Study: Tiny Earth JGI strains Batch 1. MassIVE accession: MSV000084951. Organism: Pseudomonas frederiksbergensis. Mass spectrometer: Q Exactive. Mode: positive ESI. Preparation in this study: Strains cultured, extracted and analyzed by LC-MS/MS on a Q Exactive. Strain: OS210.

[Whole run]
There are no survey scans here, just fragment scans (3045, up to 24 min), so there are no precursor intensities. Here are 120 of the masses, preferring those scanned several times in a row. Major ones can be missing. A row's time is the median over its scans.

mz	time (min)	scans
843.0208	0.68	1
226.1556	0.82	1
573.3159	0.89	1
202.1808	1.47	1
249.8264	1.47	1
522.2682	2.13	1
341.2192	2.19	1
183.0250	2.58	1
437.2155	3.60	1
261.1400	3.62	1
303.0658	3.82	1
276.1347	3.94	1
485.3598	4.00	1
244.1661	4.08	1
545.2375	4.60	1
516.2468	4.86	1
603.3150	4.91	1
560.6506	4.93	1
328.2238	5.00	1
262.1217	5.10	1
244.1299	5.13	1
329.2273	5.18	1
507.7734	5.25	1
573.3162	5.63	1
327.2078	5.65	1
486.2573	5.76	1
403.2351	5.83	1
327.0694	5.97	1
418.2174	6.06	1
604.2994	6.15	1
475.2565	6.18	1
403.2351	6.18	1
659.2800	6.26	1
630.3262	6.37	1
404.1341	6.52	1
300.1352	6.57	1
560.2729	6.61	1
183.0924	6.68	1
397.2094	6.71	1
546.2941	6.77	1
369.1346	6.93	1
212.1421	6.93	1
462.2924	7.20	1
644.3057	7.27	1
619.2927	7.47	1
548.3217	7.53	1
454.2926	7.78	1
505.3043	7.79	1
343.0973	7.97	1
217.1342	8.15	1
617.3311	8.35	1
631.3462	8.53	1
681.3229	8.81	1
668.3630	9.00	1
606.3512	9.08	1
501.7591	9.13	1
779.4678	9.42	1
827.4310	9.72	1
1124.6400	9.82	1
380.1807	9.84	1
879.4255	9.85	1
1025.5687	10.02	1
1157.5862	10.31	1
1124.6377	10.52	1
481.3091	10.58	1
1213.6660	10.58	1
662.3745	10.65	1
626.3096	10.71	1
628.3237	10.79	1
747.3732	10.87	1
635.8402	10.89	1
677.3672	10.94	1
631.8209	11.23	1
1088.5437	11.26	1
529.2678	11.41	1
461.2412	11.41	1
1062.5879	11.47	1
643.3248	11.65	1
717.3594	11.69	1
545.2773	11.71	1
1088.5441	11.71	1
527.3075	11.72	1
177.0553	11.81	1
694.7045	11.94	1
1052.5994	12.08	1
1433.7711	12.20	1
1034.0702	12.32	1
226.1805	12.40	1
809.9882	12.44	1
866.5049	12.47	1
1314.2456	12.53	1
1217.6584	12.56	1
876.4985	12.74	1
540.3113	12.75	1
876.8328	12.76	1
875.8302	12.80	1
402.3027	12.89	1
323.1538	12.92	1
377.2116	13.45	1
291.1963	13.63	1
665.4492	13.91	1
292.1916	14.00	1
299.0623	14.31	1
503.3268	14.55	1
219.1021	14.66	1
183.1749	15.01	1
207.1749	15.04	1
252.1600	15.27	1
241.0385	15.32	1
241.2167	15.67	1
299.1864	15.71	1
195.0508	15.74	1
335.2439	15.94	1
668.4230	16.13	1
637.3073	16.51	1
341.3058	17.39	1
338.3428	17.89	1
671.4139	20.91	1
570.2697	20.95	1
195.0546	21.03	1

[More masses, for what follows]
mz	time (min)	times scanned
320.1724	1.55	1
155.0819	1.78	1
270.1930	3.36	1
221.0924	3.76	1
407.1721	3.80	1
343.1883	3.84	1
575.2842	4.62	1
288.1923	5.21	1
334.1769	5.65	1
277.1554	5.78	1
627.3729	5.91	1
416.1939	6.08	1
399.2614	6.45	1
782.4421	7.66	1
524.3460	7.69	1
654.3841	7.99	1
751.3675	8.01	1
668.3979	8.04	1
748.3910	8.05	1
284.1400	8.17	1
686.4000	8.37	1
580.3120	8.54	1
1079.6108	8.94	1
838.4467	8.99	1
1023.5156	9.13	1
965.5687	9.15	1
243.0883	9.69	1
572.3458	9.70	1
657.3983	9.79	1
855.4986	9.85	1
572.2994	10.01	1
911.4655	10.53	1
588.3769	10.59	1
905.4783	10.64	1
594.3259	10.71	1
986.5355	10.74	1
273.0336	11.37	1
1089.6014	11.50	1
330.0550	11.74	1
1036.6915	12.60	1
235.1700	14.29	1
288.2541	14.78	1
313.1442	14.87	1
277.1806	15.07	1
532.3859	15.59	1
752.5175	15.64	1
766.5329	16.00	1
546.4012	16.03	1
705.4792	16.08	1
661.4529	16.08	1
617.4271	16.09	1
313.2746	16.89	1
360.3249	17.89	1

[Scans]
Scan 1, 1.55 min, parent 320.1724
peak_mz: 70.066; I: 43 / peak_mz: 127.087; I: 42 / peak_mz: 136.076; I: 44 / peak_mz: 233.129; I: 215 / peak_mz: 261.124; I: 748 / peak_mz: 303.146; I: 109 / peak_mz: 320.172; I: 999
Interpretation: [M+H]+ of C15H21N5O3; a weak lead is N=C(N)NCCCC1NC(=O)C(Cc2ccc(O)cc2)NC1=O or something close to it.
Annotated peaks: 70.066 = C4H8N+; 127.087 = C6H11N2O+ (loss of C9H11N3O2); 136.076 = C8H10NO+ (loss of C7H12N4O2); 233.129 = C13H17N2O2+ (loss of C2H5N3O); 261.124 = C14H17N2O3+ (loss of CH5N3); 303.146 = C15H19N4O3+ (loss of NH3); 320.172 = precursor

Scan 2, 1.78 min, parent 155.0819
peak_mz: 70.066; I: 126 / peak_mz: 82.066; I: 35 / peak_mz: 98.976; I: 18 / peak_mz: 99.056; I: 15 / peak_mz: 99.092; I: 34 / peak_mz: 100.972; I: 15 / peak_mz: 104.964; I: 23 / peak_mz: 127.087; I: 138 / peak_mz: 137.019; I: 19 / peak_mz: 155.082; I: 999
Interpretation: Likely Cyclo-prolylglycine, O=C1NCC(=O)N2CCCC12 or a close isomer (C7H10N2O2, [M+H]+). Class: Carboxylic acids and derivatives.
Annotated peaks: 70.066 = C4H8N+ (loss of C3H3NO2); 82.066 = C5H8N+ (loss of C2H3NO2); 99.056 = C4H7N2O+ (loss of C3H4O); 99.092 = C5H11N2+ (loss of C2O2); 127.087 = C6H11N2O+ (loss of CO); 155.082 = precursor

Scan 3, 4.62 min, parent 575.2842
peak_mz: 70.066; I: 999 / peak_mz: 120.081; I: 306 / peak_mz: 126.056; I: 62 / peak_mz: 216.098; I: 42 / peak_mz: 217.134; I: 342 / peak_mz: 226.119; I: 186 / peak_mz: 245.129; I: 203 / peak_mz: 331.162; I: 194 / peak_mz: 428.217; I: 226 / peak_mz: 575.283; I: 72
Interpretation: Likely NC(=O)CCC(NC(=O)C1CCCN1C(=O)C1CCCN1C(=O)C(N)Cc1ccccc1)C(=O)NC(CO)C(=O)O or a close isomer (C27H38N6O8, [M+H]+). Class: Polypeptides.
Annotated peaks: 70.066 = C4H8N+; 120.081 = C8H10N+; 126.056 = C6H8NO2+; 216.098 = C8H14N3O4+; 217.134 = C13H17N2O+; 226.119 = C10H16N3O3+; 245.129 = C14H17N2O2+; 331.162 = C13H23N4O6+; 575.283 = precursor

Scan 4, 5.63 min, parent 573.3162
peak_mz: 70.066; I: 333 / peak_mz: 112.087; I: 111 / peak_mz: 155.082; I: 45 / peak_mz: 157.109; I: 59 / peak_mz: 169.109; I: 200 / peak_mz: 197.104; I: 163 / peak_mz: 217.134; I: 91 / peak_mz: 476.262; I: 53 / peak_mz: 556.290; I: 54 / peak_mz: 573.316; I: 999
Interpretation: [M+H]+ of C27H40N8O6; a weak lead is NC(N)=NCCCC(N)C(=O)NCC(=O)N1CCCC1C(=O)NC(Cc1ccccc1)C(=O)N1CCCC1C(=O)O or something close to it.
Annotated peaks: 70.066 = C4H8N+; 112.087 = C5H10N3+; 155.082 = C7H11N2O2+; 157.109 = C6H13N4O+; 169.109 = C7H13N4O+; 197.104 = C8H13N4O2+; 217.134 = C13H17N2O+; 556.290 = C27H38N7O6+ (loss of NH3); 573.316 = precursor
Ranked candidates for C27H40N8O6 [M+H]+: NC(N)=NCCCC(N)C(=O)NCC(=O)N1CCCC1C(=O)NC(Cc1ccccc1)C(=O)N1CCCC1C(=O)O 0.12; none of these 0.88

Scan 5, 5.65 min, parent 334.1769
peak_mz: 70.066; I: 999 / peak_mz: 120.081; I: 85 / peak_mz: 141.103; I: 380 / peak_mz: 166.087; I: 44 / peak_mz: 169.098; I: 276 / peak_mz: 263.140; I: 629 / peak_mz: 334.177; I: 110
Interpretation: Likely Ala-Pro-Phe, CC(N)C(=O)N1CCCC1C(=O)NC(Cc1ccccc1)C(=O)O or a close isomer (C17H23N3O4, [M+H]+). Class: Polypeptides.
Annotated peaks: 70.066 = C4H8N+; 120.081 = C8H10N+; 141.103 = C7H13N2O+ (loss of C10H11NO3); 166.087 = C9H12NO2+ (loss of C8H12N2O2); 169.098 = C8H13N2O2+ (loss of C9H11NO2); 263.140 = C14H19N2O3+ (loss of C3H5NO); 334.177 = precursor

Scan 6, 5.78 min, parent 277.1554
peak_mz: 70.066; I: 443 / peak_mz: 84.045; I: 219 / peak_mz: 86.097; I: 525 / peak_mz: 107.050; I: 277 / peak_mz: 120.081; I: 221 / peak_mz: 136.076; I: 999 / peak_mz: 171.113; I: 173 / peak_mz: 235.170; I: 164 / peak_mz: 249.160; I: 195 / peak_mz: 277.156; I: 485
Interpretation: [M+H]+ of C15H20N2O3; a weak lead is Cyclo(Tyr-Leu), CC(C)CC1NC(=O)C(Cc2ccc(O)cc2)NC1=O or something close to it. Class: Carboxylic acids and derivatives.
Annotated peaks: 70.066 = C4H8N+; 84.045 = C4H6NO+ (loss of C11H15NO2); 86.097 = C5H12N+ (loss of C10H9NO3); 107.050 = C7H7O+ (loss of C8H14N2O2); 120.081 = C8H10N+ (loss of C7H11NO3); 136.076 = C8H10NO+ (loss of C7H11NO2); 171.113 = C8H15N2O2+ (loss of C7H6O); 249.160 = C14H21N2O2+ (loss of CO); 277.156 = precursor
Ranked candidates for C15H20N2O3 [M+H]+: Cyclo(Tyr-Leu), CC(C)CC1NC(=O)C(Cc2ccc(O)cc2)NC1=O 0.20; CCC(C)C1NC(=O)C(Cc2ccc(O)cc2)NC1=O 0.13; none of these 0.67

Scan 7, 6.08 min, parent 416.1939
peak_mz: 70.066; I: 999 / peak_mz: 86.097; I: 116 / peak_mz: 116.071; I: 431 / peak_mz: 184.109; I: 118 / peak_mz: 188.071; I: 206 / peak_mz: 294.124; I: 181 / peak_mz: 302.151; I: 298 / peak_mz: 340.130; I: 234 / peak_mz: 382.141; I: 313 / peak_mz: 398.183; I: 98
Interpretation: Likely NC(=O)CC(N)C(=O)N1CCCC1C(=O)NC(Cc1c[nH]c2ccccc12)C(=O)O or a close isomer (C20H25N5O5, [M+H]+). Class: Carboxylic acids and derivatives.
Annotated peaks: 70.066 = C4H8N+; 86.097 = C5H12N+; 116.071 = C5H10NO2+; 184.109 = C8H14N3O2+; 188.071 = C11H10NO2+; 294.124 = C17H16N3O2+ (loss of C3H10N2O3); 302.151 = C16H20N3O3+ (loss of C4H6N2O2); 340.130 = C18H18N3O4+ (loss of C2H8N2O); 398.183 = C20H24N5O4+ (loss of H2O)

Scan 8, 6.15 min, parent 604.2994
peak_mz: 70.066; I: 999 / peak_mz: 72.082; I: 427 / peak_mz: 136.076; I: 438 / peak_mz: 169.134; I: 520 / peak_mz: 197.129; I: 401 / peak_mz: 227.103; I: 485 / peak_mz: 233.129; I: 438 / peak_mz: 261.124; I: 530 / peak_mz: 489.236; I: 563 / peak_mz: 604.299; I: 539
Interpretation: Likely beta-casochemotide-1, CC(C)C(NC(=O)C1CCCN1C(=O)C(N)Cc1ccc(O)cc1)C(=O)NC(CCC(=O)O)C(=O)N1CCCC1C(=O)O or a close isomer (C29H41N5O9, [M+H]+).
Annotated peaks: 70.066 = C4H8N+; 72.082 = C4H10N+; 136.076 = C8H10NO+; 169.134 = C9H17N2O+; 197.129 = C10H17N2O2+; 227.103 = C10H15N2O4+; 233.129 = C13H17N2O2+; 261.124 = C14H17N2O3+; 489.236 = C24H33N4O7+ (loss of C5H9NO2); 604.299 = precursor

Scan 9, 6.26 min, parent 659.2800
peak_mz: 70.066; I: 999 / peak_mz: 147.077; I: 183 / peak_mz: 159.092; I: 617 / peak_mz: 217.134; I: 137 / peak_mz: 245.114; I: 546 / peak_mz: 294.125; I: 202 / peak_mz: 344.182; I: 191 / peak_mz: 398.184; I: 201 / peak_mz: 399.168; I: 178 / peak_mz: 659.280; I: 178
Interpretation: Likely NC(=O)CCC(NC(=O)C(CC(=O)O)NC(=O)C(Cc1c[nH]c2ccccc12)NC(=O)C1CCCN1C(=O)C(N)CC(N)=O)C(=O)O or a close isomer (C29H38N8O10, [M+H]+). Class: Polypeptides.
Annotated peaks: 70.066 = C4H8N+; 147.077 = C5H11N2O3+; 159.092 = C10H11N2+; 217.134 = C13H17N2O+; 245.114 = C10H17N2O5+; 294.125 = C17H16N3O2+; 344.182 = C15H26N3O6+; 398.184 = C20H24N5O4+; 399.168 = C20H23N4O5+; 659.280 = precursor

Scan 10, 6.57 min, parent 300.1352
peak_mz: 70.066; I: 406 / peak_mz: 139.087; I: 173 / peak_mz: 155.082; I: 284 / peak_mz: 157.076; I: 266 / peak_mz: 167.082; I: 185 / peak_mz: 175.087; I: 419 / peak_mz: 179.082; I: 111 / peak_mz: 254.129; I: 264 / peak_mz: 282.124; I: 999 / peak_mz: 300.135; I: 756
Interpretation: [M+H]+ of C16H17N3O3; a weak lead is O=C1C2CC3(O)c4ccccc4NC3N2C(=O)C2CCCN12 or something close to it. Class: Indoles and derivatives.
Annotated peaks: 70.066 = C4H8N+; 139.087 = C7H11N2O+ (loss of C9H7NO2); 155.082 = C7H11N2O2+ (loss of C9H7NO); 157.076 = C10H9N2+ (loss of C6H9NO3); 167.082 = C8H11N2O2+ (loss of C8H7NO); 175.087 = C10H11N2O+ (loss of C6H7NO2); 179.082 = C9H11N2O2+ (loss of C7H7NO); 254.129 = C15H16N3O+ (loss of CH2O2); 282.124 = C16H16N3O2+ (loss of H2O); 300.135 = precursor

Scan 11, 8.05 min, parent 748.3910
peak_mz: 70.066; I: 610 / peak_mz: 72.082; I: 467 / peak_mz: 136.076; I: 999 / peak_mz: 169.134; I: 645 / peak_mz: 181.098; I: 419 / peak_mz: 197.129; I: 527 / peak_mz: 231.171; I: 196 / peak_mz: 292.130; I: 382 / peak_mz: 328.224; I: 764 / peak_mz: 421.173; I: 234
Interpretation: [M+H]+ of C35H53N7O11; a weak lead is CC(C)CC(NC(=O)C(NC(=O)C1CCCN1C(=O)C(CCC(=O)O)NC(=O)C(CCC(N)=O)NC(=O)C(N)Cc1ccc(O)cc1)C(C)C)C(=O)O or something close to it. Class: Carboxylic acids and derivatives.
Annotated peaks: 70.066 = C4H8N+; 72.082 = C4H10N+; 136.076 = C8H10NO+; 169.134 = C9H17N2O+; 181.098 = C9H13N2O2+; 197.129 = C10H17N2O2+; 231.171 = C11H23N2O3+; 292.130 = C14H18N3O4+; 328.224 = C16H30N3O4+
Ranked candidates for C35H53N7O11 [M+H]+: CC(C)CC(NC(=O)C(NC(=O)C1CCCN1C(=O)C(CCC(=O)O)NC(=O)C(CCC(N)=O)NC(=O)C(N)Cc1ccc(O)cc1)C(C)C)C(=O)O 0.37; none of these 0.63

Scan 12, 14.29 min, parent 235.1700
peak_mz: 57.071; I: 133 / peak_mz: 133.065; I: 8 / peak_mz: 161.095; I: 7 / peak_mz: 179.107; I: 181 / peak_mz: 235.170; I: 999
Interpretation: Likely 3,5-Ditert-butyl-4-hydroxybenzaldehyde, CC(C)(C)c1cc(C=O)cc(C(C)(C)C)c1O (C15H22O2, [M+H]+).
Annotated peaks: 57.071 = C4H9+ (loss of C11H14O2); 133.065 = C9H9O+ (loss of C6H14O); 179.107 = C11H15O2+ (loss of C4H8); 235.170 = precursor
Ranked candidates for C15H22O2 [M+H]+: 3,5-Ditert-butyl-4-hydroxybenzaldehyde, CC(C)(C)c1cc(C=O)cc(C(C)(C)C)c1O 0.88; 3,5-Di-tert-butylsalicylaldehyde, CC(C)(C)c1cc(C=O)c(O)c(C(C)(C)C)c1 0.06; none of these 0.06

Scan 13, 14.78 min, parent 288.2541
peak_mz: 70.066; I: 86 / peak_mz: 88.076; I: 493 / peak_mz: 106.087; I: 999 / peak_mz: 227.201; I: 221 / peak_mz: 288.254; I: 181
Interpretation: Putatively Lauryl diethanolamide (C16H33NO3, [M+H]+): CCCCCCCCCCCC(=O)N(CCO)CCO Branching and double-bond position are not determined by this spectrum.
Annotated peaks: 70.066 = C4H8N+; 88.076 = C4H10NO+; 106.087 = C4H12NO2+ (loss of C12H22O); 227.201 = C14H27O2+ (loss of C2H7NO); 288.254 = precursor

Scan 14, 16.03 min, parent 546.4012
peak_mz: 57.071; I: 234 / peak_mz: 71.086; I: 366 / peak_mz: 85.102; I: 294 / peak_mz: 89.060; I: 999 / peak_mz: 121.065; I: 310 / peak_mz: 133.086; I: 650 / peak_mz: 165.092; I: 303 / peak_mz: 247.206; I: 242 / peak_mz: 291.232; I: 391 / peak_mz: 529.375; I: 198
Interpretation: [M+NH4]+ of C29H52O8; best candidate, uncertain: CCCCCCCCCc1ccc(OCCOCCOCCOCCOCCOCCOCCO)cc1.
Annotated peaks: 57.071 = C4H9+; 71.086 = C5H11+; 85.102 = C6H13+; 121.065 = C8H9O+; 165.092 = C10H13O2+; 247.206 = C17H27O+; 291.232 = C19H31O2+; 529.375 = C29H53O8+ (loss of NH3)
Ranked candidates for C29H52O8 [M+NH4]+: CCCCCCCCCc1ccc(OCCOCCOCCOCCOCCOCCOCCO)cc1 0.54; CCCCCCC(C)(C)c1ccc(OCCOCCOCCOCCOCCOCCOCCO)cc1 0.09; CCC(C)CCC(CC)c1ccc(OCCOCCOCCOCCOCCOCCOCCO)cc1 0.04; none of these 0.33

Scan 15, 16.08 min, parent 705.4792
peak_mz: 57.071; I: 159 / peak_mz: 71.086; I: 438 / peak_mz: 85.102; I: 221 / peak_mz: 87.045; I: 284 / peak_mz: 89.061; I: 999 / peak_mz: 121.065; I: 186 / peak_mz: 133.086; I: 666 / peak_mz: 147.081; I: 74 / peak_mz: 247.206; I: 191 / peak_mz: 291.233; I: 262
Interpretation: [M+H]+ of C37H68O12; a weak lead is CCCCCCCCCc1ccc(OCCOCCOCCOCCOCCOCCOCCOCCOCCOCCOCCO)cc1 or something close to it. Class: Phenol ethers.
Annotated peaks: 57.071 = C4H9+; 71.086 = C5H11+; 85.102 = C6H13+; 87.045 = C4H7O2+; 89.061 = C4H9O2+; 121.065 = C8H9O+; 133.086 = C6H13O3+; 147.081 = C10H11O+; 247.206 = C17H27O+; 291.233 = C19H31O2+
Ranked candidates for C37H68O12 [M+H]+: CCCCCCCCCc1ccc(OCCOCCOCCOCCOCCOCCOCCOCCOCCOCCOCCO)cc1 0.30; none of these 0.70

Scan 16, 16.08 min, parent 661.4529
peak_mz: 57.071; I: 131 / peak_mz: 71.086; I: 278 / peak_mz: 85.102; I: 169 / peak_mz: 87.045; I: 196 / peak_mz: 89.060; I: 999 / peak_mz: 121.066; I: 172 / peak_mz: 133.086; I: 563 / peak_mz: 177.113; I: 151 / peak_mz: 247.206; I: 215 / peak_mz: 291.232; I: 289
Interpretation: [M+H]+ of C35H64O11; a weak lead is CCCCCCCCCc1ccc(OCCOCCOCCOCCOCCOCCOCCOCCOCCOCCO)cc1 or something close to it. Class: Phenol ethers.
Annotated peaks: 57.071 = C4H9+; 71.086 = C5H11+; 85.102 = C6H13+; 87.045 = C4H7O2+; 89.060 = C4H9O2+; 121.066 = C8H9O+; 133.086 = C6H13O3+; 177.113 = C8H17O4+; 247.206 = C17H27O+; 291.232 = C19H31O2+
Ranked candidates for C35H64O11 [M+H]+: CCCCCCCCCc1ccc(OCCOCCOCCOCCOCCOCCOCCOCCOCCOCCO)cc1 0.33; CC(C)CC(C)CC(C)c1ccc(OCCOCCOCCOCCOCCOCCOCCOCCOCCOCCO)cc1 0.08; CC(C)C(C)CC(C)(C)c1ccc(OCCOCCOCCOCCOCCOCCOCCOCCOCCOCCO)cc1 0.06; CCCCCCC(C)(C)c1ccc(OCCOCCOCCOCCOCCOCCOCCOCCOCCOCCO)cc1 0.04; CCCCCCCCCc1ccccc1OCCOCCOCCOCCOCCOCCOCCOCCOCCOCCO 0.03; none of these 0.46

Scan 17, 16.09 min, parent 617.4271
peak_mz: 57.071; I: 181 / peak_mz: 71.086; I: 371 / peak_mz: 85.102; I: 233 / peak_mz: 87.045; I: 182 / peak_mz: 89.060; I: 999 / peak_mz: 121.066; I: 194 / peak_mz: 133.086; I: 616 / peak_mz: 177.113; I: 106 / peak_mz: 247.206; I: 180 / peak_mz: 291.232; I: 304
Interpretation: Likely Nonoxynol-9, CCCCCCCCCc1ccc(OCCOCCOCCOCCOCCOCCOCCOCCOCCO)cc1 (C33H60O10, [M+H]+).
Annotated peaks: 57.071 = C4H9+; 71.086 = C5H11+; 85.102 = C6H13+; 87.045 = C4H7O2+; 89.060 = C4H9O2+; 121.066 = C8H9O+; 133.086 = C6H13O3+; 177.113 = C8H17O4+; 247.206 = C17H27O+; 291.232 = C19H31O2+
Ranked candidates for C33H60O10 [M+H]+: Nonoxynol-9, CCCCCCCCCc1ccc(OCCOCCOCCOCCOCCOCCOCCOCCOCCO)cc1 0.75; CCC(C)CC(C)(CC)c1ccc(OCCOCCOCCOCCOCCOCCOCCOCCOCCO)cc1 0.04; none of these 0.21

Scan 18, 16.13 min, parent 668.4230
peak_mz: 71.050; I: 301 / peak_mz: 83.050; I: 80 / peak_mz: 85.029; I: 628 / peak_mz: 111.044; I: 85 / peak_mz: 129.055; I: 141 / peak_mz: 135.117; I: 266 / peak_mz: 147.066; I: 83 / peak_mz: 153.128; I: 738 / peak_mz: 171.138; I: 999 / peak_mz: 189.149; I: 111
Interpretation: [M+NH4]+ of C32H58O13; a weak lead is Rha-Rha-C10-C10, CCCCCCCC(CC(=O)O)OC(=O)CC(CCCCCCC)OC1OC(C)C(O)C(O)C1OC1OC(C)C(O)C(O)C1O or something close to it.
Annotated peaks: 71.050 = C4H7O+; 83.050 = C5H7O+; 85.029 = C4H5O2+; 111.044 = C6H7O2+; 129.055 = C6H9O3+; 135.117 = C10H15+; 147.066 = C6H11O4+; 153.128 = C10H17O+; 171.138 = C10H19O2+; 189.149 = C10H21O3+
Ranked candidates for C32H58O13 [M+NH4]+: Rha-Rha-C10-C10, CCCCCCCC(CC(=O)O)OC(=O)CC(CCCCCCC)OC1OC(C)C(O)C(O)C1OC1OC(C)C(O)C(O)C1O 0.26; CCCCCCCC(CC(=O)O)OC(=O)CC(CCCCCCC)OC1OC(C)C(O)C(OC2OC(C)C(O)C(O)C2O)C1O 0.15; none of these 0.59

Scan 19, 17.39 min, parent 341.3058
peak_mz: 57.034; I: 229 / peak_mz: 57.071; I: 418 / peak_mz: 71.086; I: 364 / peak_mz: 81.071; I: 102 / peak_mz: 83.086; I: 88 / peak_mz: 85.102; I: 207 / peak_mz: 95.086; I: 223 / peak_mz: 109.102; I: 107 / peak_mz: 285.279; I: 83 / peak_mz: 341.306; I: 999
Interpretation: Likely the lipid MG 18:0 (C21H42O4, [M+H-H2O]+).
Annotated peaks: 57.034 = C3H5O+; 57.071 = C4H9+; 71.086 = C5H11+; 81.071 = C6H9+; 83.086 = C6H11+; 85.102 = C6H13+; 95.086 = C7H11+; 109.102 = C8H13+; 285.279 = C18H37O2+ (loss of C3H4O); 341.306 = precursor

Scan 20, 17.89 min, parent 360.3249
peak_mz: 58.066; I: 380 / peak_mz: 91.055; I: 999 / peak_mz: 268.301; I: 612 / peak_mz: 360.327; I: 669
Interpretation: Tentatively the lipid FA 22:1 amide (C22H43NO, [M+Na]+). This ion alone may not settle the call.
Annotated peaks: 58.066 = C3H8N+; 91.055 = C7H7+; 268.301 = C18H38N+ (loss of C4H5NaO); 360.327 = precursor

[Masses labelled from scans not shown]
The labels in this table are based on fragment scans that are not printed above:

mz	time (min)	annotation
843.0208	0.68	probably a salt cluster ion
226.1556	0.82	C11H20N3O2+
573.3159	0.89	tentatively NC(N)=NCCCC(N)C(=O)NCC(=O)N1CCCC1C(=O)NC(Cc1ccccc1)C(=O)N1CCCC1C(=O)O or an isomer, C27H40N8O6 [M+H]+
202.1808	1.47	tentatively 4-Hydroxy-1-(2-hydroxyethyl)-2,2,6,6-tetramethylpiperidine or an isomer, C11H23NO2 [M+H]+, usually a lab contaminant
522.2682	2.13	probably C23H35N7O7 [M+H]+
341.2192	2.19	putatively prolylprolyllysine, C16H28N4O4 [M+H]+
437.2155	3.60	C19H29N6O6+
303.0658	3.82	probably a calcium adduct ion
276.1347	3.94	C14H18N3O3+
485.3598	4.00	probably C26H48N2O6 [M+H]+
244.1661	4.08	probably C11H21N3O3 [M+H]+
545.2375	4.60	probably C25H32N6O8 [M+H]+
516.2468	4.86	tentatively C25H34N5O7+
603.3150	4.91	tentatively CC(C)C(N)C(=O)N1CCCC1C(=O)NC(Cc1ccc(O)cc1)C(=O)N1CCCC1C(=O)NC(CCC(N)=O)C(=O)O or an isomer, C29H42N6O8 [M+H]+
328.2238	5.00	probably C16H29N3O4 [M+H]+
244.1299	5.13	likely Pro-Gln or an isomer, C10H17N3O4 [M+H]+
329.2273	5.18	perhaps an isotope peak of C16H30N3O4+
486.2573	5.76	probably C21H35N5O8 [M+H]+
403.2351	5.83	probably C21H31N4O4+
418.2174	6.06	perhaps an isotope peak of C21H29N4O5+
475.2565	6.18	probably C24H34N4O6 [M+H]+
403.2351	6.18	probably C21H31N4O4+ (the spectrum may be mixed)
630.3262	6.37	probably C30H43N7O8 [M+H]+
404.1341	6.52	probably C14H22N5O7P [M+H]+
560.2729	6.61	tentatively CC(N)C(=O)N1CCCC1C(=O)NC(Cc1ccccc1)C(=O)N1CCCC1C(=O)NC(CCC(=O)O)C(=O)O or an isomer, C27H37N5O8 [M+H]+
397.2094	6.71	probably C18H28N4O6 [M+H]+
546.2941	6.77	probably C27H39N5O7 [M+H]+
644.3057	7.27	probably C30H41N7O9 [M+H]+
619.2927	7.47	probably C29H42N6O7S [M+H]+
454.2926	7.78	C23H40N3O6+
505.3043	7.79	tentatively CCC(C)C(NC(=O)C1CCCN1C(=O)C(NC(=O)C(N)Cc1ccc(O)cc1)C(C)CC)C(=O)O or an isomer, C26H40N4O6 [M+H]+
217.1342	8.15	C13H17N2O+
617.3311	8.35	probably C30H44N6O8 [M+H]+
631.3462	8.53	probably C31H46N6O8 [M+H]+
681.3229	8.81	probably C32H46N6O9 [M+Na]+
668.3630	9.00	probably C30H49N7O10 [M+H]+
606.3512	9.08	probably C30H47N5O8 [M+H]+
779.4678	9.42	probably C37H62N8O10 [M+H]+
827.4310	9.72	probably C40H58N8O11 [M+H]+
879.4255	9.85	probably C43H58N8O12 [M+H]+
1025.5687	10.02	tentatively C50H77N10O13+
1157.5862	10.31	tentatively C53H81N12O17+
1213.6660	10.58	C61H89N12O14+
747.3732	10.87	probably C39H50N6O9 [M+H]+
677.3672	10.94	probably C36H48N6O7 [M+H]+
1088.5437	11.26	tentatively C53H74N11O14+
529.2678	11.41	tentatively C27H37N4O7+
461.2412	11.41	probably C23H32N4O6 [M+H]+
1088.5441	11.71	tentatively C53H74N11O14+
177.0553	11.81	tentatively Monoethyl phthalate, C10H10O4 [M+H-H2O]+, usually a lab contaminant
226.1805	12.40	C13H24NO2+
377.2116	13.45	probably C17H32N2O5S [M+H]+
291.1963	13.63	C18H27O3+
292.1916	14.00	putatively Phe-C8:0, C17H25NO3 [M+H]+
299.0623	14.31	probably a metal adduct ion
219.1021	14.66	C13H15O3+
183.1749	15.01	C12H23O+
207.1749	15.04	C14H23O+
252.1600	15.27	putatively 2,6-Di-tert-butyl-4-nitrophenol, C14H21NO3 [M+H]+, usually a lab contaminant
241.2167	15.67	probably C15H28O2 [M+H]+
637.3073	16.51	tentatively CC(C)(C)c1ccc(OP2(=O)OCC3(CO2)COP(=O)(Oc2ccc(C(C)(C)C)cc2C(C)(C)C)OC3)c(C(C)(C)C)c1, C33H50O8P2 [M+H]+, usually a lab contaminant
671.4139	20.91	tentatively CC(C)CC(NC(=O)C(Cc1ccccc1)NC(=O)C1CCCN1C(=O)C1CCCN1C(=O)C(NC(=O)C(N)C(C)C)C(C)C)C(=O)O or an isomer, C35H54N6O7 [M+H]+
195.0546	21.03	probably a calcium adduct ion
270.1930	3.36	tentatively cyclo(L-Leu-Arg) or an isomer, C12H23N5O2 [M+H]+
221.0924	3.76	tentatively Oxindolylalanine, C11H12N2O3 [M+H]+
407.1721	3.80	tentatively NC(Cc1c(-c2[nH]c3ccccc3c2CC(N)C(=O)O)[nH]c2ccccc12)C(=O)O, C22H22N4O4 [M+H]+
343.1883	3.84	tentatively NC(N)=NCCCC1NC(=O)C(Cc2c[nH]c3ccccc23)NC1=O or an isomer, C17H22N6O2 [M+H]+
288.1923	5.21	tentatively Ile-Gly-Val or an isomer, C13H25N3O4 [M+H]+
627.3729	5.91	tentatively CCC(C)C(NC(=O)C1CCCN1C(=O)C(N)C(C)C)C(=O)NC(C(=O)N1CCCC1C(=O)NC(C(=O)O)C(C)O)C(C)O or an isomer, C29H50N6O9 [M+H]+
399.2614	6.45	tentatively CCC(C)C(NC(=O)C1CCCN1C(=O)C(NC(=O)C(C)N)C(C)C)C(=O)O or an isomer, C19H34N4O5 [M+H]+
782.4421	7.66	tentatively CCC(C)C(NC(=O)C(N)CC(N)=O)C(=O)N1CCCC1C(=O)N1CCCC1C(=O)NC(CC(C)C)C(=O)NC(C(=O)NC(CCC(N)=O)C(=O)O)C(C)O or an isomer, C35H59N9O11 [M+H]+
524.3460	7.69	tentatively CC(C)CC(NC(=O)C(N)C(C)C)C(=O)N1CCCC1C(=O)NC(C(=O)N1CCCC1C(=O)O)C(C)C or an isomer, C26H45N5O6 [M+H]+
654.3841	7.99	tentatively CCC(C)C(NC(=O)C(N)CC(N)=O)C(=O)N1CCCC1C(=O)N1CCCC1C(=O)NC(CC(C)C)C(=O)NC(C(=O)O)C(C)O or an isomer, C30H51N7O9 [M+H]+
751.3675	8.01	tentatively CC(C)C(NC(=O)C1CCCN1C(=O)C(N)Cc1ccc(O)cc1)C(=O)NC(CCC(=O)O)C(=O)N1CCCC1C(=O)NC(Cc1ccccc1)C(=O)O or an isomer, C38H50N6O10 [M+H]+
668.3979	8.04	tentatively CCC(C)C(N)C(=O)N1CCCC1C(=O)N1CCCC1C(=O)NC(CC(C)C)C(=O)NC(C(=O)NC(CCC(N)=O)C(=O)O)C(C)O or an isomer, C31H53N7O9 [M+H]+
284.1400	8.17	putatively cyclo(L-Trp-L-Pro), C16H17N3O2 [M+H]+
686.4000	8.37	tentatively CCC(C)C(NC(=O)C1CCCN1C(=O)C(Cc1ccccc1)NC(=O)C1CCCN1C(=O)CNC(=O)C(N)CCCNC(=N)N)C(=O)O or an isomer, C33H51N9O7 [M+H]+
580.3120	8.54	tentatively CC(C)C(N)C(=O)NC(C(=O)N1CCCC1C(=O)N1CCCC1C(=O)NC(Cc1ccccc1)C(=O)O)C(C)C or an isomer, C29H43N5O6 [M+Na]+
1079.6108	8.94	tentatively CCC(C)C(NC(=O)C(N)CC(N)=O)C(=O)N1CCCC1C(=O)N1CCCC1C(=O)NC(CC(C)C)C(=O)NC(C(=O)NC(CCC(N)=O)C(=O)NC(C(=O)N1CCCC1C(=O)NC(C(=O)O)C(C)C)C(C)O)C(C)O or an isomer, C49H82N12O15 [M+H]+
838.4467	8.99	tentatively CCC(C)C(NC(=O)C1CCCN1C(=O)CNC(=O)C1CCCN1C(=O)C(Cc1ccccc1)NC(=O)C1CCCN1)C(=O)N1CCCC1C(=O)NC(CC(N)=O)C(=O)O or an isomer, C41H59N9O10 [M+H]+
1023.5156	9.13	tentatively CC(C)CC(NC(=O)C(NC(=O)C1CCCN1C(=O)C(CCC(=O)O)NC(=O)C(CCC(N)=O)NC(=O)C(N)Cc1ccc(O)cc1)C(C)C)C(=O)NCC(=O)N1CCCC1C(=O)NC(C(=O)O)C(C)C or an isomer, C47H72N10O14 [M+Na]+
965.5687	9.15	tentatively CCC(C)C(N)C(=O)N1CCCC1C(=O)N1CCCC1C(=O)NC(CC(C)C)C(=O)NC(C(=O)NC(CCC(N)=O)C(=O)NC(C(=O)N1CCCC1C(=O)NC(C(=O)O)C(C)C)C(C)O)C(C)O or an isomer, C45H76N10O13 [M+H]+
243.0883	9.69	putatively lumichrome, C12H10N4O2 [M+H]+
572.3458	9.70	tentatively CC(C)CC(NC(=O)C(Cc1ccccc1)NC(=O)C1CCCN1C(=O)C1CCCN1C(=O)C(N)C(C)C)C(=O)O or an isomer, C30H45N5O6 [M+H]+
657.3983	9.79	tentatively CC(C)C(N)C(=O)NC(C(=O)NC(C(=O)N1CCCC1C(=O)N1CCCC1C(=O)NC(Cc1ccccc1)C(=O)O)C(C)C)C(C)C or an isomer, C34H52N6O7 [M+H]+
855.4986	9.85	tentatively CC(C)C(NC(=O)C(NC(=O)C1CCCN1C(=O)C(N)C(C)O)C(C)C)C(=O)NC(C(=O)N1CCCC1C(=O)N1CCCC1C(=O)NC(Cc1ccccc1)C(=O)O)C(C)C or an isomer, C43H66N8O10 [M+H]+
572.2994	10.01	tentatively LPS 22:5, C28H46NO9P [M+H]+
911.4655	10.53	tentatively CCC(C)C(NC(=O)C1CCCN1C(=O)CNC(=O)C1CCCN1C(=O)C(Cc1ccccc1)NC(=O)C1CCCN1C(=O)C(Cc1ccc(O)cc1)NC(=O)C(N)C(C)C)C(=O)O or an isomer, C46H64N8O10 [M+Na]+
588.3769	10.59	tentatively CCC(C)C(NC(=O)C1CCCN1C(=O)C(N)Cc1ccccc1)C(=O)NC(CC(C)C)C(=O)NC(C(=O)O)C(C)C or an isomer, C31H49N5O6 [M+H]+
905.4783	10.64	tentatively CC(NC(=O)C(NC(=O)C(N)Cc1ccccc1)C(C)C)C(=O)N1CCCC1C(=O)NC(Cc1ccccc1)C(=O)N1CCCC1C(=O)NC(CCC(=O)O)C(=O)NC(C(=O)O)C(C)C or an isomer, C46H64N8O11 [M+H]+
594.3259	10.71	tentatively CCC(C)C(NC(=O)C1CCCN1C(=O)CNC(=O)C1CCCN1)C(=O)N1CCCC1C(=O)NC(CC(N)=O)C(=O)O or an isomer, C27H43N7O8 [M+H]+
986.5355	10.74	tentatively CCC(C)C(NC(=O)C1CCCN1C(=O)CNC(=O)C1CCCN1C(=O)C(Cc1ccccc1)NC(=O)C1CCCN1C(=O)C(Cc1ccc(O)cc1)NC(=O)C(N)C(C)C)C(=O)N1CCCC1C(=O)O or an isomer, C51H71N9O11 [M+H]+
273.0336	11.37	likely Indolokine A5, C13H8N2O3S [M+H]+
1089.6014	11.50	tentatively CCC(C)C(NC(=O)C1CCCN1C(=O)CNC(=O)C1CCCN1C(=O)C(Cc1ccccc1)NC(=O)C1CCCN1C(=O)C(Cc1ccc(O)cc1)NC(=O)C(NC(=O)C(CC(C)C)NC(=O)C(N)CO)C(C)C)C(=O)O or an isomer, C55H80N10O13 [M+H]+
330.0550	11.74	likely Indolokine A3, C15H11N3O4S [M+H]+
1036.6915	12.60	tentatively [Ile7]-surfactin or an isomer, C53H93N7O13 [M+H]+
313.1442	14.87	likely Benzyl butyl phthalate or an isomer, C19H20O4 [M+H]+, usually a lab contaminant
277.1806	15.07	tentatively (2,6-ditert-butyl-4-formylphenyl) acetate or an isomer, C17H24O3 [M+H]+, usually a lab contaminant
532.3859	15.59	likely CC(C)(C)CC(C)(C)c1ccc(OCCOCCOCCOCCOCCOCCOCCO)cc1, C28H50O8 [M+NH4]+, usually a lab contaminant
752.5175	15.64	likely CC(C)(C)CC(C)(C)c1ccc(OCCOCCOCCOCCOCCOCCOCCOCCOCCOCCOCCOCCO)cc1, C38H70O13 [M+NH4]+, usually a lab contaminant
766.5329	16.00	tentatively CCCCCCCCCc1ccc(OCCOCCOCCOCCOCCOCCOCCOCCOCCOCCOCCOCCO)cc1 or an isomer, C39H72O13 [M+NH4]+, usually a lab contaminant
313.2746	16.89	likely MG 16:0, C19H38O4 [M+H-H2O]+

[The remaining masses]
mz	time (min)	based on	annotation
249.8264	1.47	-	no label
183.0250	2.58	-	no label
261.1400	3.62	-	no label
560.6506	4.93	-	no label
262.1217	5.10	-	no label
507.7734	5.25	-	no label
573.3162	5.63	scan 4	tentatively NC(N)=NCCCC(N)C(=O)NCC(=O)N1CCCC1C(=O)NC(Cc1ccccc1)C(=O)N1CCCC1C(=O)O or an isomer, C27H40N8O6 [M+H]+
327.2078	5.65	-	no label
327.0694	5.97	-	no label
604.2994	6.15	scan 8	likely beta-casochemotide-1 or an isomer, C29H41N5O9 [M+H]+
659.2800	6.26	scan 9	likely NC(=O)CCC(NC(=O)C(CC(=O)O)NC(=O)C(Cc1c[nH]c2ccccc12)NC(=O)C1CCCN1C(=O)C(N)CC(N)=O)C(=O)O or an isomer, C29H38N8O10 [M+H]+
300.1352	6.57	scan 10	tentatively O=C1C2CC3(O)c4ccccc4NC3N2C(=O)C2CCCN12 or an isomer, C16H17N3O3 [M+H]+
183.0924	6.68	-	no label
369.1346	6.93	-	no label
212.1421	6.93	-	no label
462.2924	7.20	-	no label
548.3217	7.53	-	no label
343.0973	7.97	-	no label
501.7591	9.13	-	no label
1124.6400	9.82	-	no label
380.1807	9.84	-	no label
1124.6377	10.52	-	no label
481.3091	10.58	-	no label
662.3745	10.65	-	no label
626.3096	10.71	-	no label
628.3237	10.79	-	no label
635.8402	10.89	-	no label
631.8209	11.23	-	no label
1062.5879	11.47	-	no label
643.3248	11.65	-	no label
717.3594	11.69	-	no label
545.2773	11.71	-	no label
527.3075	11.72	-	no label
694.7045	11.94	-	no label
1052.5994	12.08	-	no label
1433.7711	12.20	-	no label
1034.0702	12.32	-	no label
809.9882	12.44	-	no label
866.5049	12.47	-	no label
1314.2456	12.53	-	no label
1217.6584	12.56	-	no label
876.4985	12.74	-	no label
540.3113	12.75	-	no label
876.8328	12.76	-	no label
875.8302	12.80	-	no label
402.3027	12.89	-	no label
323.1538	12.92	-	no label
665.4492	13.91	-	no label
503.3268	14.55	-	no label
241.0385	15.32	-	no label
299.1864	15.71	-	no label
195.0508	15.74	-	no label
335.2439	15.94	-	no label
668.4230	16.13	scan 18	tentatively Rha-Rha-C10-C10 or an isomer, C32H58O13 [M+NH4]+
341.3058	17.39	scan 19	likely MG 18:0, C21H42O4 [M+H-H2O]+
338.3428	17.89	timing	probably [M+H]+ of the molecule that gives 360.3249 (tentatively FA 22:1 amide), usually a lab contaminant
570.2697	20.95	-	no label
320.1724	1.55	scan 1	tentatively N=C(N)NCCCC1NC(=O)C(Cc2ccc(O)cc2)NC1=O or an isomer, C15H21N5O3 [M+H]+
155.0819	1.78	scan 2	likely Cyclo-prolylglycine or an isomer, C7H10N2O2 [M+H]+
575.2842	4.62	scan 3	likely NC(=O)CCC(NC(=O)C1CCCN1C(=O)C1CCCN1C(=O)C(N)Cc1ccccc1)C(=O)NC(CO)C(=O)O or an isomer, C27H38N6O8 [M+H]+
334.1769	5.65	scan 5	likely Ala-Pro-Phe or an isomer, C17H23N3O4 [M+H]+
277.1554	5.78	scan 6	tentatively Cyclo(Tyr-Leu) or an isomer, C15H20N2O3 [M+H]+
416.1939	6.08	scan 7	likely NC(=O)CC(N)C(=O)N1CCCC1C(=O)NC(Cc1c[nH]c2ccccc12)C(=O)O or an isomer, C20H25N5O5 [M+H]+
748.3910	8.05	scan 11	tentatively CC(C)CC(NC(=O)C(NC(=O)C1CCCN1C(=O)C(CCC(=O)O)NC(=O)C(CCC(N)=O)NC(=O)C(N)Cc1ccc(O)cc1)C(C)C)C(=O)O or an isomer, C35H53N7O11 [M+H]+
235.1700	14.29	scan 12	likely 3,5-Ditert-butyl-4-hydroxybenzaldehyde, C15H22O2 [M+H]+, usually a lab contaminant
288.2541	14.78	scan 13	putatively Lauryl diethanolamide or an isomer, C16H33NO3 [M+H]+, usually a lab contaminant
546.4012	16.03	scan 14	tentatively CCCCCCCCCc1ccc(OCCOCCOCCOCCOCCOCCOCCO)cc1, C29H52O8 [M+NH4]+, usually a lab contaminant
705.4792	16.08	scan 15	tentatively CCCCCCCCCc1ccc(OCCOCCOCCOCCOCCOCCOCCOCCOCCOCCOCCO)cc1 or an isomer, C37H68O12 [M+H]+, usually a lab contaminant
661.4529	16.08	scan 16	tentatively CCCCCCCCCc1ccc(OCCOCCOCCOCCOCCOCCOCCOCCOCCOCCO)cc1 or an isomer, C35H64O11 [M+H]+, usually a lab contaminant
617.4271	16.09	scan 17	likely Nonoxynol-9, C33H60O10 [M+H]+, usually a lab contaminant
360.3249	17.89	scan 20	tentatively FA 22:1 amide, C22H43NO [M+Na]+, usually a lab contaminant

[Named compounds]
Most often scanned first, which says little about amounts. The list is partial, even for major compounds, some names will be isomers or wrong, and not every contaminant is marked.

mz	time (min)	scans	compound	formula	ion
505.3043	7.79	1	tentatively CCC(C)C(NC(=O)C1CCCN1C(=O)C(NC(=O)C(N)Cc1ccc(O)cc1)C(C)CC)C(=O)O or an isomer	C26H40N4O6	[M+H]+
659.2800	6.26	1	likely NC(=O)CCC(NC(=O)C(CC(=O)O)NC(=O)C(Cc1c[nH]c2ccccc12)NC(=O)C1CCCN1C(=O)C(N)CC(N)=O)C(=O)O or an isomer	C29H38N8O10	[M+H]+
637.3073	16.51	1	tentatively CC(C)(C)c1ccc(OP2(=O)OCC3(CO2)COP(=O)(Oc2ccc(C(C)(C)C)cc2C(C)(C)C)OC3)c(C(C)(C)C)c1, usually a lab contaminant	C33H50O8P2	[M+H]+
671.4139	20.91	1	tentatively CC(C)CC(NC(=O)C(Cc1ccccc1)NC(=O)C1CCCN1C(=O)C1CCCN1C(=O)C(NC(=O)C(N)C(C)C)C(C)C)C(=O)O or an isomer	C35H54N6O7	[M+H]+
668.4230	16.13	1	tentatively Rha-Rha-C10-C10 or an isomer	C32H58O13	[M+NH4]+
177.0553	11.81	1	tentatively Monoethyl phthalate, usually a lab contaminant	C10H10O4	[M+H-H2O]+
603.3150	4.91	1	tentatively CC(C)C(N)C(=O)N1CCCC1C(=O)NC(Cc1ccc(O)cc1)C(=O)N1CCCC1C(=O)NC(CCC(N)=O)C(=O)O or an isomer	C29H42N6O8	[M+H]+
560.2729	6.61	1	tentatively CC(N)C(=O)N1CCCC1C(=O)NC(Cc1ccccc1)C(=O)N1CCCC1C(=O)NC(CCC(=O)O)C(=O)O or an isomer	C27H37N5O8	[M+H]+
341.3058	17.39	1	likely MG 18:0	C21H42O4	[M+H-H2O]+
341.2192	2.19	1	putatively prolylprolyllysine	C16H28N4O4	[M+H]+
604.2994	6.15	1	likely beta-casochemotide-1 or an isomer	C29H41N5O9	[M+H]+
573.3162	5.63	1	tentatively NC(N)=NCCCC(N)C(=O)NCC(=O)N1CCCC1C(=O)NC(Cc1ccccc1)C(=O)N1CCCC1C(=O)O or an isomer	C27H40N8O6	[M+H]+
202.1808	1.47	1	tentatively 4-Hydroxy-1-(2-hydroxyethyl)-2,2,6,6-tetramethylpiperidine or an isomer, usually a lab contaminant	C11H23NO2	[M+H]+
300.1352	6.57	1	tentatively O=C1C2CC3(O)c4ccccc4NC3N2C(=O)C2CCCN12 or an isomer	C16H17N3O3	[M+H]+
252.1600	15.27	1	putatively 2,6-Di-tert-butyl-4-nitrophenol, usually a lab contaminant	C14H21NO3	[M+H]+
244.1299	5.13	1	likely Pro-Gln or an isomer	C10H17N3O4	[M+H]+
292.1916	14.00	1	putatively Phe-C8:0	C17H25NO3	[M+H]+
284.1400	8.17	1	putatively cyclo(L-Trp-L-Pro)	C16H17N3O2	[M+H]+
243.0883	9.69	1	putatively lumichrome	C12H10N4O2	[M+H]+
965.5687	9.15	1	tentatively CCC(C)C(N)C(=O)N1CCCC1C(=O)N1CCCC1C(=O)NC(CC(C)C)C(=O)NC(C(=O)NC(CCC(N)=O)C(=O)NC(C(=O)N1CCCC1C(=O)NC(C(=O)O)C(C)C)C(C)O)C(C)O or an isomer	C45H76N10O13	[M+H]+
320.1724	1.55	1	tentatively N=C(N)NCCCC1NC(=O)C(Cc2ccc(O)cc2)NC1=O or an isomer	C15H21N5O3	[M+H]+
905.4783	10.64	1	tentatively CC(NC(=O)C(NC(=O)C(N)Cc1ccccc1)C(C)C)C(=O)N1CCCC1C(=O)NC(Cc1ccccc1)C(=O)N1CCCC1C(=O)NC(CCC(=O)O)C(=O)NC(C(=O)O)C(C)C or an isomer	C46H64N8O11	[M+H]+
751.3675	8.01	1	tentatively CC(C)C(NC(=O)C1CCCN1C(=O)C(N)Cc1ccc(O)cc1)C(=O)NC(CCC(=O)O)C(=O)N1CCCC1C(=O)NC(Cc1ccccc1)C(=O)O or an isomer	C38H50N6O10	[M+H]+
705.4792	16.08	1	tentatively CCCCCCCCCc1ccc(OCCOCCOCCOCCOCCOCCOCCOCCOCCOCCOCCO)cc1 or an isomer, usually a lab contaminant	C37H68O12	[M+H]+
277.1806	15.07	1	tentatively (2,6-ditert-butyl-4-formylphenyl) acetate or an isomer, usually a lab contaminant	C17H24O3	[M+H]+
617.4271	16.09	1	likely Nonoxynol-9, usually a lab contaminant	C33H60O10	[M+H]+
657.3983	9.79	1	tentatively CC(C)C(N)C(=O)NC(C(=O)NC(C(=O)N1CCCC1C(=O)N1CCCC1C(=O)NC(Cc1ccccc1)C(=O)O)C(C)C)C(C)C or an isomer	C34H52N6O7	[M+H]+
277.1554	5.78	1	tentatively Cyclo(Tyr-Leu) or an isomer	C15H20N2O3	[M+H]+
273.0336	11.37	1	likely Indolokine A5	C13H8N2O3S	[M+H]+
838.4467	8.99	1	tentatively CCC(C)C(NC(=O)C1CCCN1C(=O)CNC(=O)C1CCCN1C(=O)C(Cc1ccccc1)NC(=O)C1CCCN1)C(=O)N1CCCC1C(=O)NC(CC(N)=O)C(=O)O or an isomer	C41H59N9O10	[M+H]+
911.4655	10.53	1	tentatively CCC(C)C(NC(=O)C1CCCN1C(=O)CNC(=O)C1CCCN1C(=O)C(Cc1ccccc1)NC(=O)C1CCCN1C(=O)C(Cc1ccc(O)cc1)NC(=O)C(N)C(C)C)C(=O)O or an isomer	C46H64N8O10	[M+Na]+
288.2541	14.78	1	putatively Lauryl diethanolamide or an isomer, usually a lab contaminant	C16H33NO3	[M+H]+
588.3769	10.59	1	tentatively CCC(C)C(NC(=O)C1CCCN1C(=O)C(N)Cc1ccccc1)C(=O)NC(CC(C)C)C(=O)NC(C(=O)O)C(C)C or an isomer	C31H49N5O6	[M+H]+
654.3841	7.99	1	tentatively CCC(C)C(NC(=O)C(N)CC(N)=O)C(=O)N1CCCC1C(=O)N1CCCC1C(=O)NC(CC(C)C)C(=O)NC(C(=O)O)C(C)O or an isomer	C30H51N7O9	[M+H]+
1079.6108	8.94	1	tentatively CCC(C)C(NC(=O)C(N)CC(N)=O)C(=O)N1CCCC1C(=O)N1CCCC1C(=O)NC(CC(C)C)C(=O)NC(C(=O)NC(CCC(N)=O)C(=O)NC(C(=O)N1CCCC1C(=O)NC(C(=O)O)C(C)C)C(C)O)C(C)O or an isomer	C49H82N12O15	[M+H]+
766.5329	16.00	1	tentatively CCCCCCCCCc1ccc(OCCOCCOCCOCCOCCOCCOCCOCCOCCOCCOCCOCCO)cc1 or an isomer, usually a lab contaminant	C39H72O13	[M+NH4]+
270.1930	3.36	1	tentatively cyclo(L-Leu-Arg) or an isomer	C12H23N5O2	[M+H]+
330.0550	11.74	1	likely Indolokine A3	C15H11N3O4S	[M+H]+
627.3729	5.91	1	tentatively CCC(C)C(NC(=O)C1CCCN1C(=O)C(N)C(C)C)C(=O)NC(C(=O)N1CCCC1C(=O)NC(C(=O)O)C(C)O)C(C)O or an isomer	C29H50N6O9	[M+H]+
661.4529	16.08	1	tentatively CCCCCCCCCc1ccc(OCCOCCOCCOCCOCCOCCOCCOCCOCCOCCO)cc1 or an isomer, usually a lab contaminant	C35H64O11	[M+H]+
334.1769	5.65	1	likely Ala-Pro-Phe or an isomer	C17H23N3O4	[M+H]+
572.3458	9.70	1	tentatively CC(C)CC(NC(=O)C(Cc1ccccc1)NC(=O)C1CCCN1C(=O)C1CCCN1C(=O)C(N)C(C)C)C(=O)O or an isomer	C30H45N5O6	[M+H]+
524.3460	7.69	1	tentatively CC(C)CC(NC(=O)C(N)C(C)C)C(=O)N1CCCC1C(=O)NC(C(=O)N1CCCC1C(=O)O)C(C)C or an isomer	C26H45N5O6	[M+H]+
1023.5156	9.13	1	tentatively CC(C)CC(NC(=O)C(NC(=O)C1CCCN1C(=O)C(CCC(=O)O)NC(=O)C(CCC(N)=O)NC(=O)C(N)Cc1ccc(O)cc1)C(C)C)C(=O)NCC(=O)N1CCCC1C(=O)NC(C(=O)O)C(C)C or an isomer	C47H72N10O14	[M+Na]+
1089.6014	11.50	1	tentatively CCC(C)C(NC(=O)C1CCCN1C(=O)CNC(=O)C1CCCN1C(=O)C(Cc1ccccc1)NC(=O)C1CCCN1C(=O)C(Cc1ccc(O)cc1)NC(=O)C(NC(=O)C(CC(C)C)NC(=O)C(N)CO)C(C)C)C(=O)O or an isomer	C55H80N10O13	[M+H]+
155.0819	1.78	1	likely Cyclo-prolylglycine or an isomer	C7H10N2O2	[M+H]+
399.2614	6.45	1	tentatively CCC(C)C(NC(=O)C1CCCN1C(=O)C(NC(=O)C(C)N)C(C)C)C(=O)O or an isomer	C19H34N4O5	[M+H]+
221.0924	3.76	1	tentatively Oxindolylalanine	C11H12N2O3	[M+H]+
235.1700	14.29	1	likely 3,5-Ditert-butyl-4-hydroxybenzaldehyde, usually a lab contaminant	C15H22O2	[M+H]+
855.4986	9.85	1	tentatively CC(C)C(NC(=O)C(NC(=O)C1CCCN1C(=O)C(N)C(C)O)C(C)C)C(=O)NC(C(=O)N1CCCC1C(=O)N1CCCC1C(=O)NC(Cc1ccccc1)C(=O)O)C(C)C or an isomer	C43H66N8O10	[M+H]+
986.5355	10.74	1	tentatively CCC(C)C(NC(=O)C1CCCN1C(=O)CNC(=O)C1CCCN1C(=O)C(Cc1ccccc1)NC(=O)C1CCCN1C(=O)C(Cc1ccc(O)cc1)NC(=O)C(N)C(C)C)C(=O)N1CCCC1C(=O)O or an isomer	C51H71N9O11	[M+H]+
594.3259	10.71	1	tentatively CCC(C)C(NC(=O)C1CCCN1C(=O)CNC(=O)C1CCCN1)C(=O)N1CCCC1C(=O)NC(CC(N)=O)C(=O)O or an isomer	C27H43N7O8	[M+H]+
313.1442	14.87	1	likely Benzyl butyl phthalate or an isomer, usually a lab contaminant	C19H20O4	[M+H]+
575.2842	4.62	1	likely NC(=O)CCC(NC(=O)C1CCCN1C(=O)C1CCCN1C(=O)C(N)Cc1ccccc1)C(=O)NC(CO)C(=O)O or an isomer	C27H38N6O8	[M+H]+
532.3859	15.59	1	likely CC(C)(C)CC(C)(C)c1ccc(OCCOCCOCCOCCOCCOCCOCCO)cc1, usually a lab contaminant	C28H50O8	[M+NH4]+
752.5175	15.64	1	likely CC(C)(C)CC(C)(C)c1ccc(OCCOCCOCCOCCOCCOCCOCCOCCOCCOCCOCCOCCO)cc1, usually a lab contaminant	C38H70O13	[M+NH4]+
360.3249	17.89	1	tentatively FA 22:1 amide, usually a lab contaminant	C22H43NO	[M+Na]+
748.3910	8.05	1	tentatively CC(C)CC(NC(=O)C(NC(=O)C1CCCN1C(=O)C(CCC(=O)O)NC(=O)C(CCC(N)=O)NC(=O)C(N)Cc1ccc(O)cc1)C(C)C)C(=O)O or an isomer	C35H53N7O11	[M+H]+
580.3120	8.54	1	tentatively CC(C)C(N)C(=O)NC(C(=O)N1CCCC1C(=O)N1CCCC1C(=O)NC(Cc1ccccc1)C(=O)O)C(C)C or an isomer	C29H43N5O6	[M+Na]+
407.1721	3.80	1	tentatively NC(Cc1c(-c2[nH]c3ccccc3c2CC(N)C(=O)O)[nH]c2ccccc12)C(=O)O	C22H22N4O4	[M+H]+
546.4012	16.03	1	tentatively CCCCCCCCCc1ccc(OCCOCCOCCOCCOCCOCCOCCO)cc1, usually a lab contaminant	C29H52O8	[M+NH4]+
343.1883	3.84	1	tentatively NC(N)=NCCCC1NC(=O)C(Cc2c[nH]c3ccccc23)NC1=O or an isomer	C17H22N6O2	[M+H]+
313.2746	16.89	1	likely MG 16:0	C19H38O4	[M+H-H2O]+
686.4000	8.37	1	tentatively CCC(C)C(NC(=O)C1CCCN1C(=O)C(Cc1ccccc1)NC(=O)C1CCCN1C(=O)CNC(=O)C(N)CCCNC(=N)N)C(=O)O or an isomer	C33H51N9O7	[M+H]+
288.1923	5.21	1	tentatively Ile-Gly-Val or an isomer	C13H25N3O4	[M+H]+
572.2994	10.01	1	tentatively LPS 22:5	C28H46NO9P	[M+H]+
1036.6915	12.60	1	tentatively [Ile7]-surfactin or an isomer	C53H93N7O13	[M+H]+
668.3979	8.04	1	tentatively CCC(C)C(N)C(=O)N1CCCC1C(=O)N1CCCC1C(=O)NC(CC(C)C)C(=O)NC(C(=O)NC(CCC(N)=O)C(=O)O)C(C)O or an isomer	C31H53N7O9	[M+H]+
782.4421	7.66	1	tentatively CCC(C)C(NC(=O)C(N)CC(N)=O)C(=O)N1CCCC1C(=O)N1CCCC1C(=O)NC(CC(C)C)C(=O)NC(C(=O)NC(CCC(N)=O)C(=O)O)C(C)O or an isomer	C35H59N9O11	[M+H]+
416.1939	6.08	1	likely NC(=O)CC(N)C(=O)N1CCCC1C(=O)NC(Cc1c[nH]c2ccccc12)C(=O)O or an isomer	C20H25N5O5	[M+H]+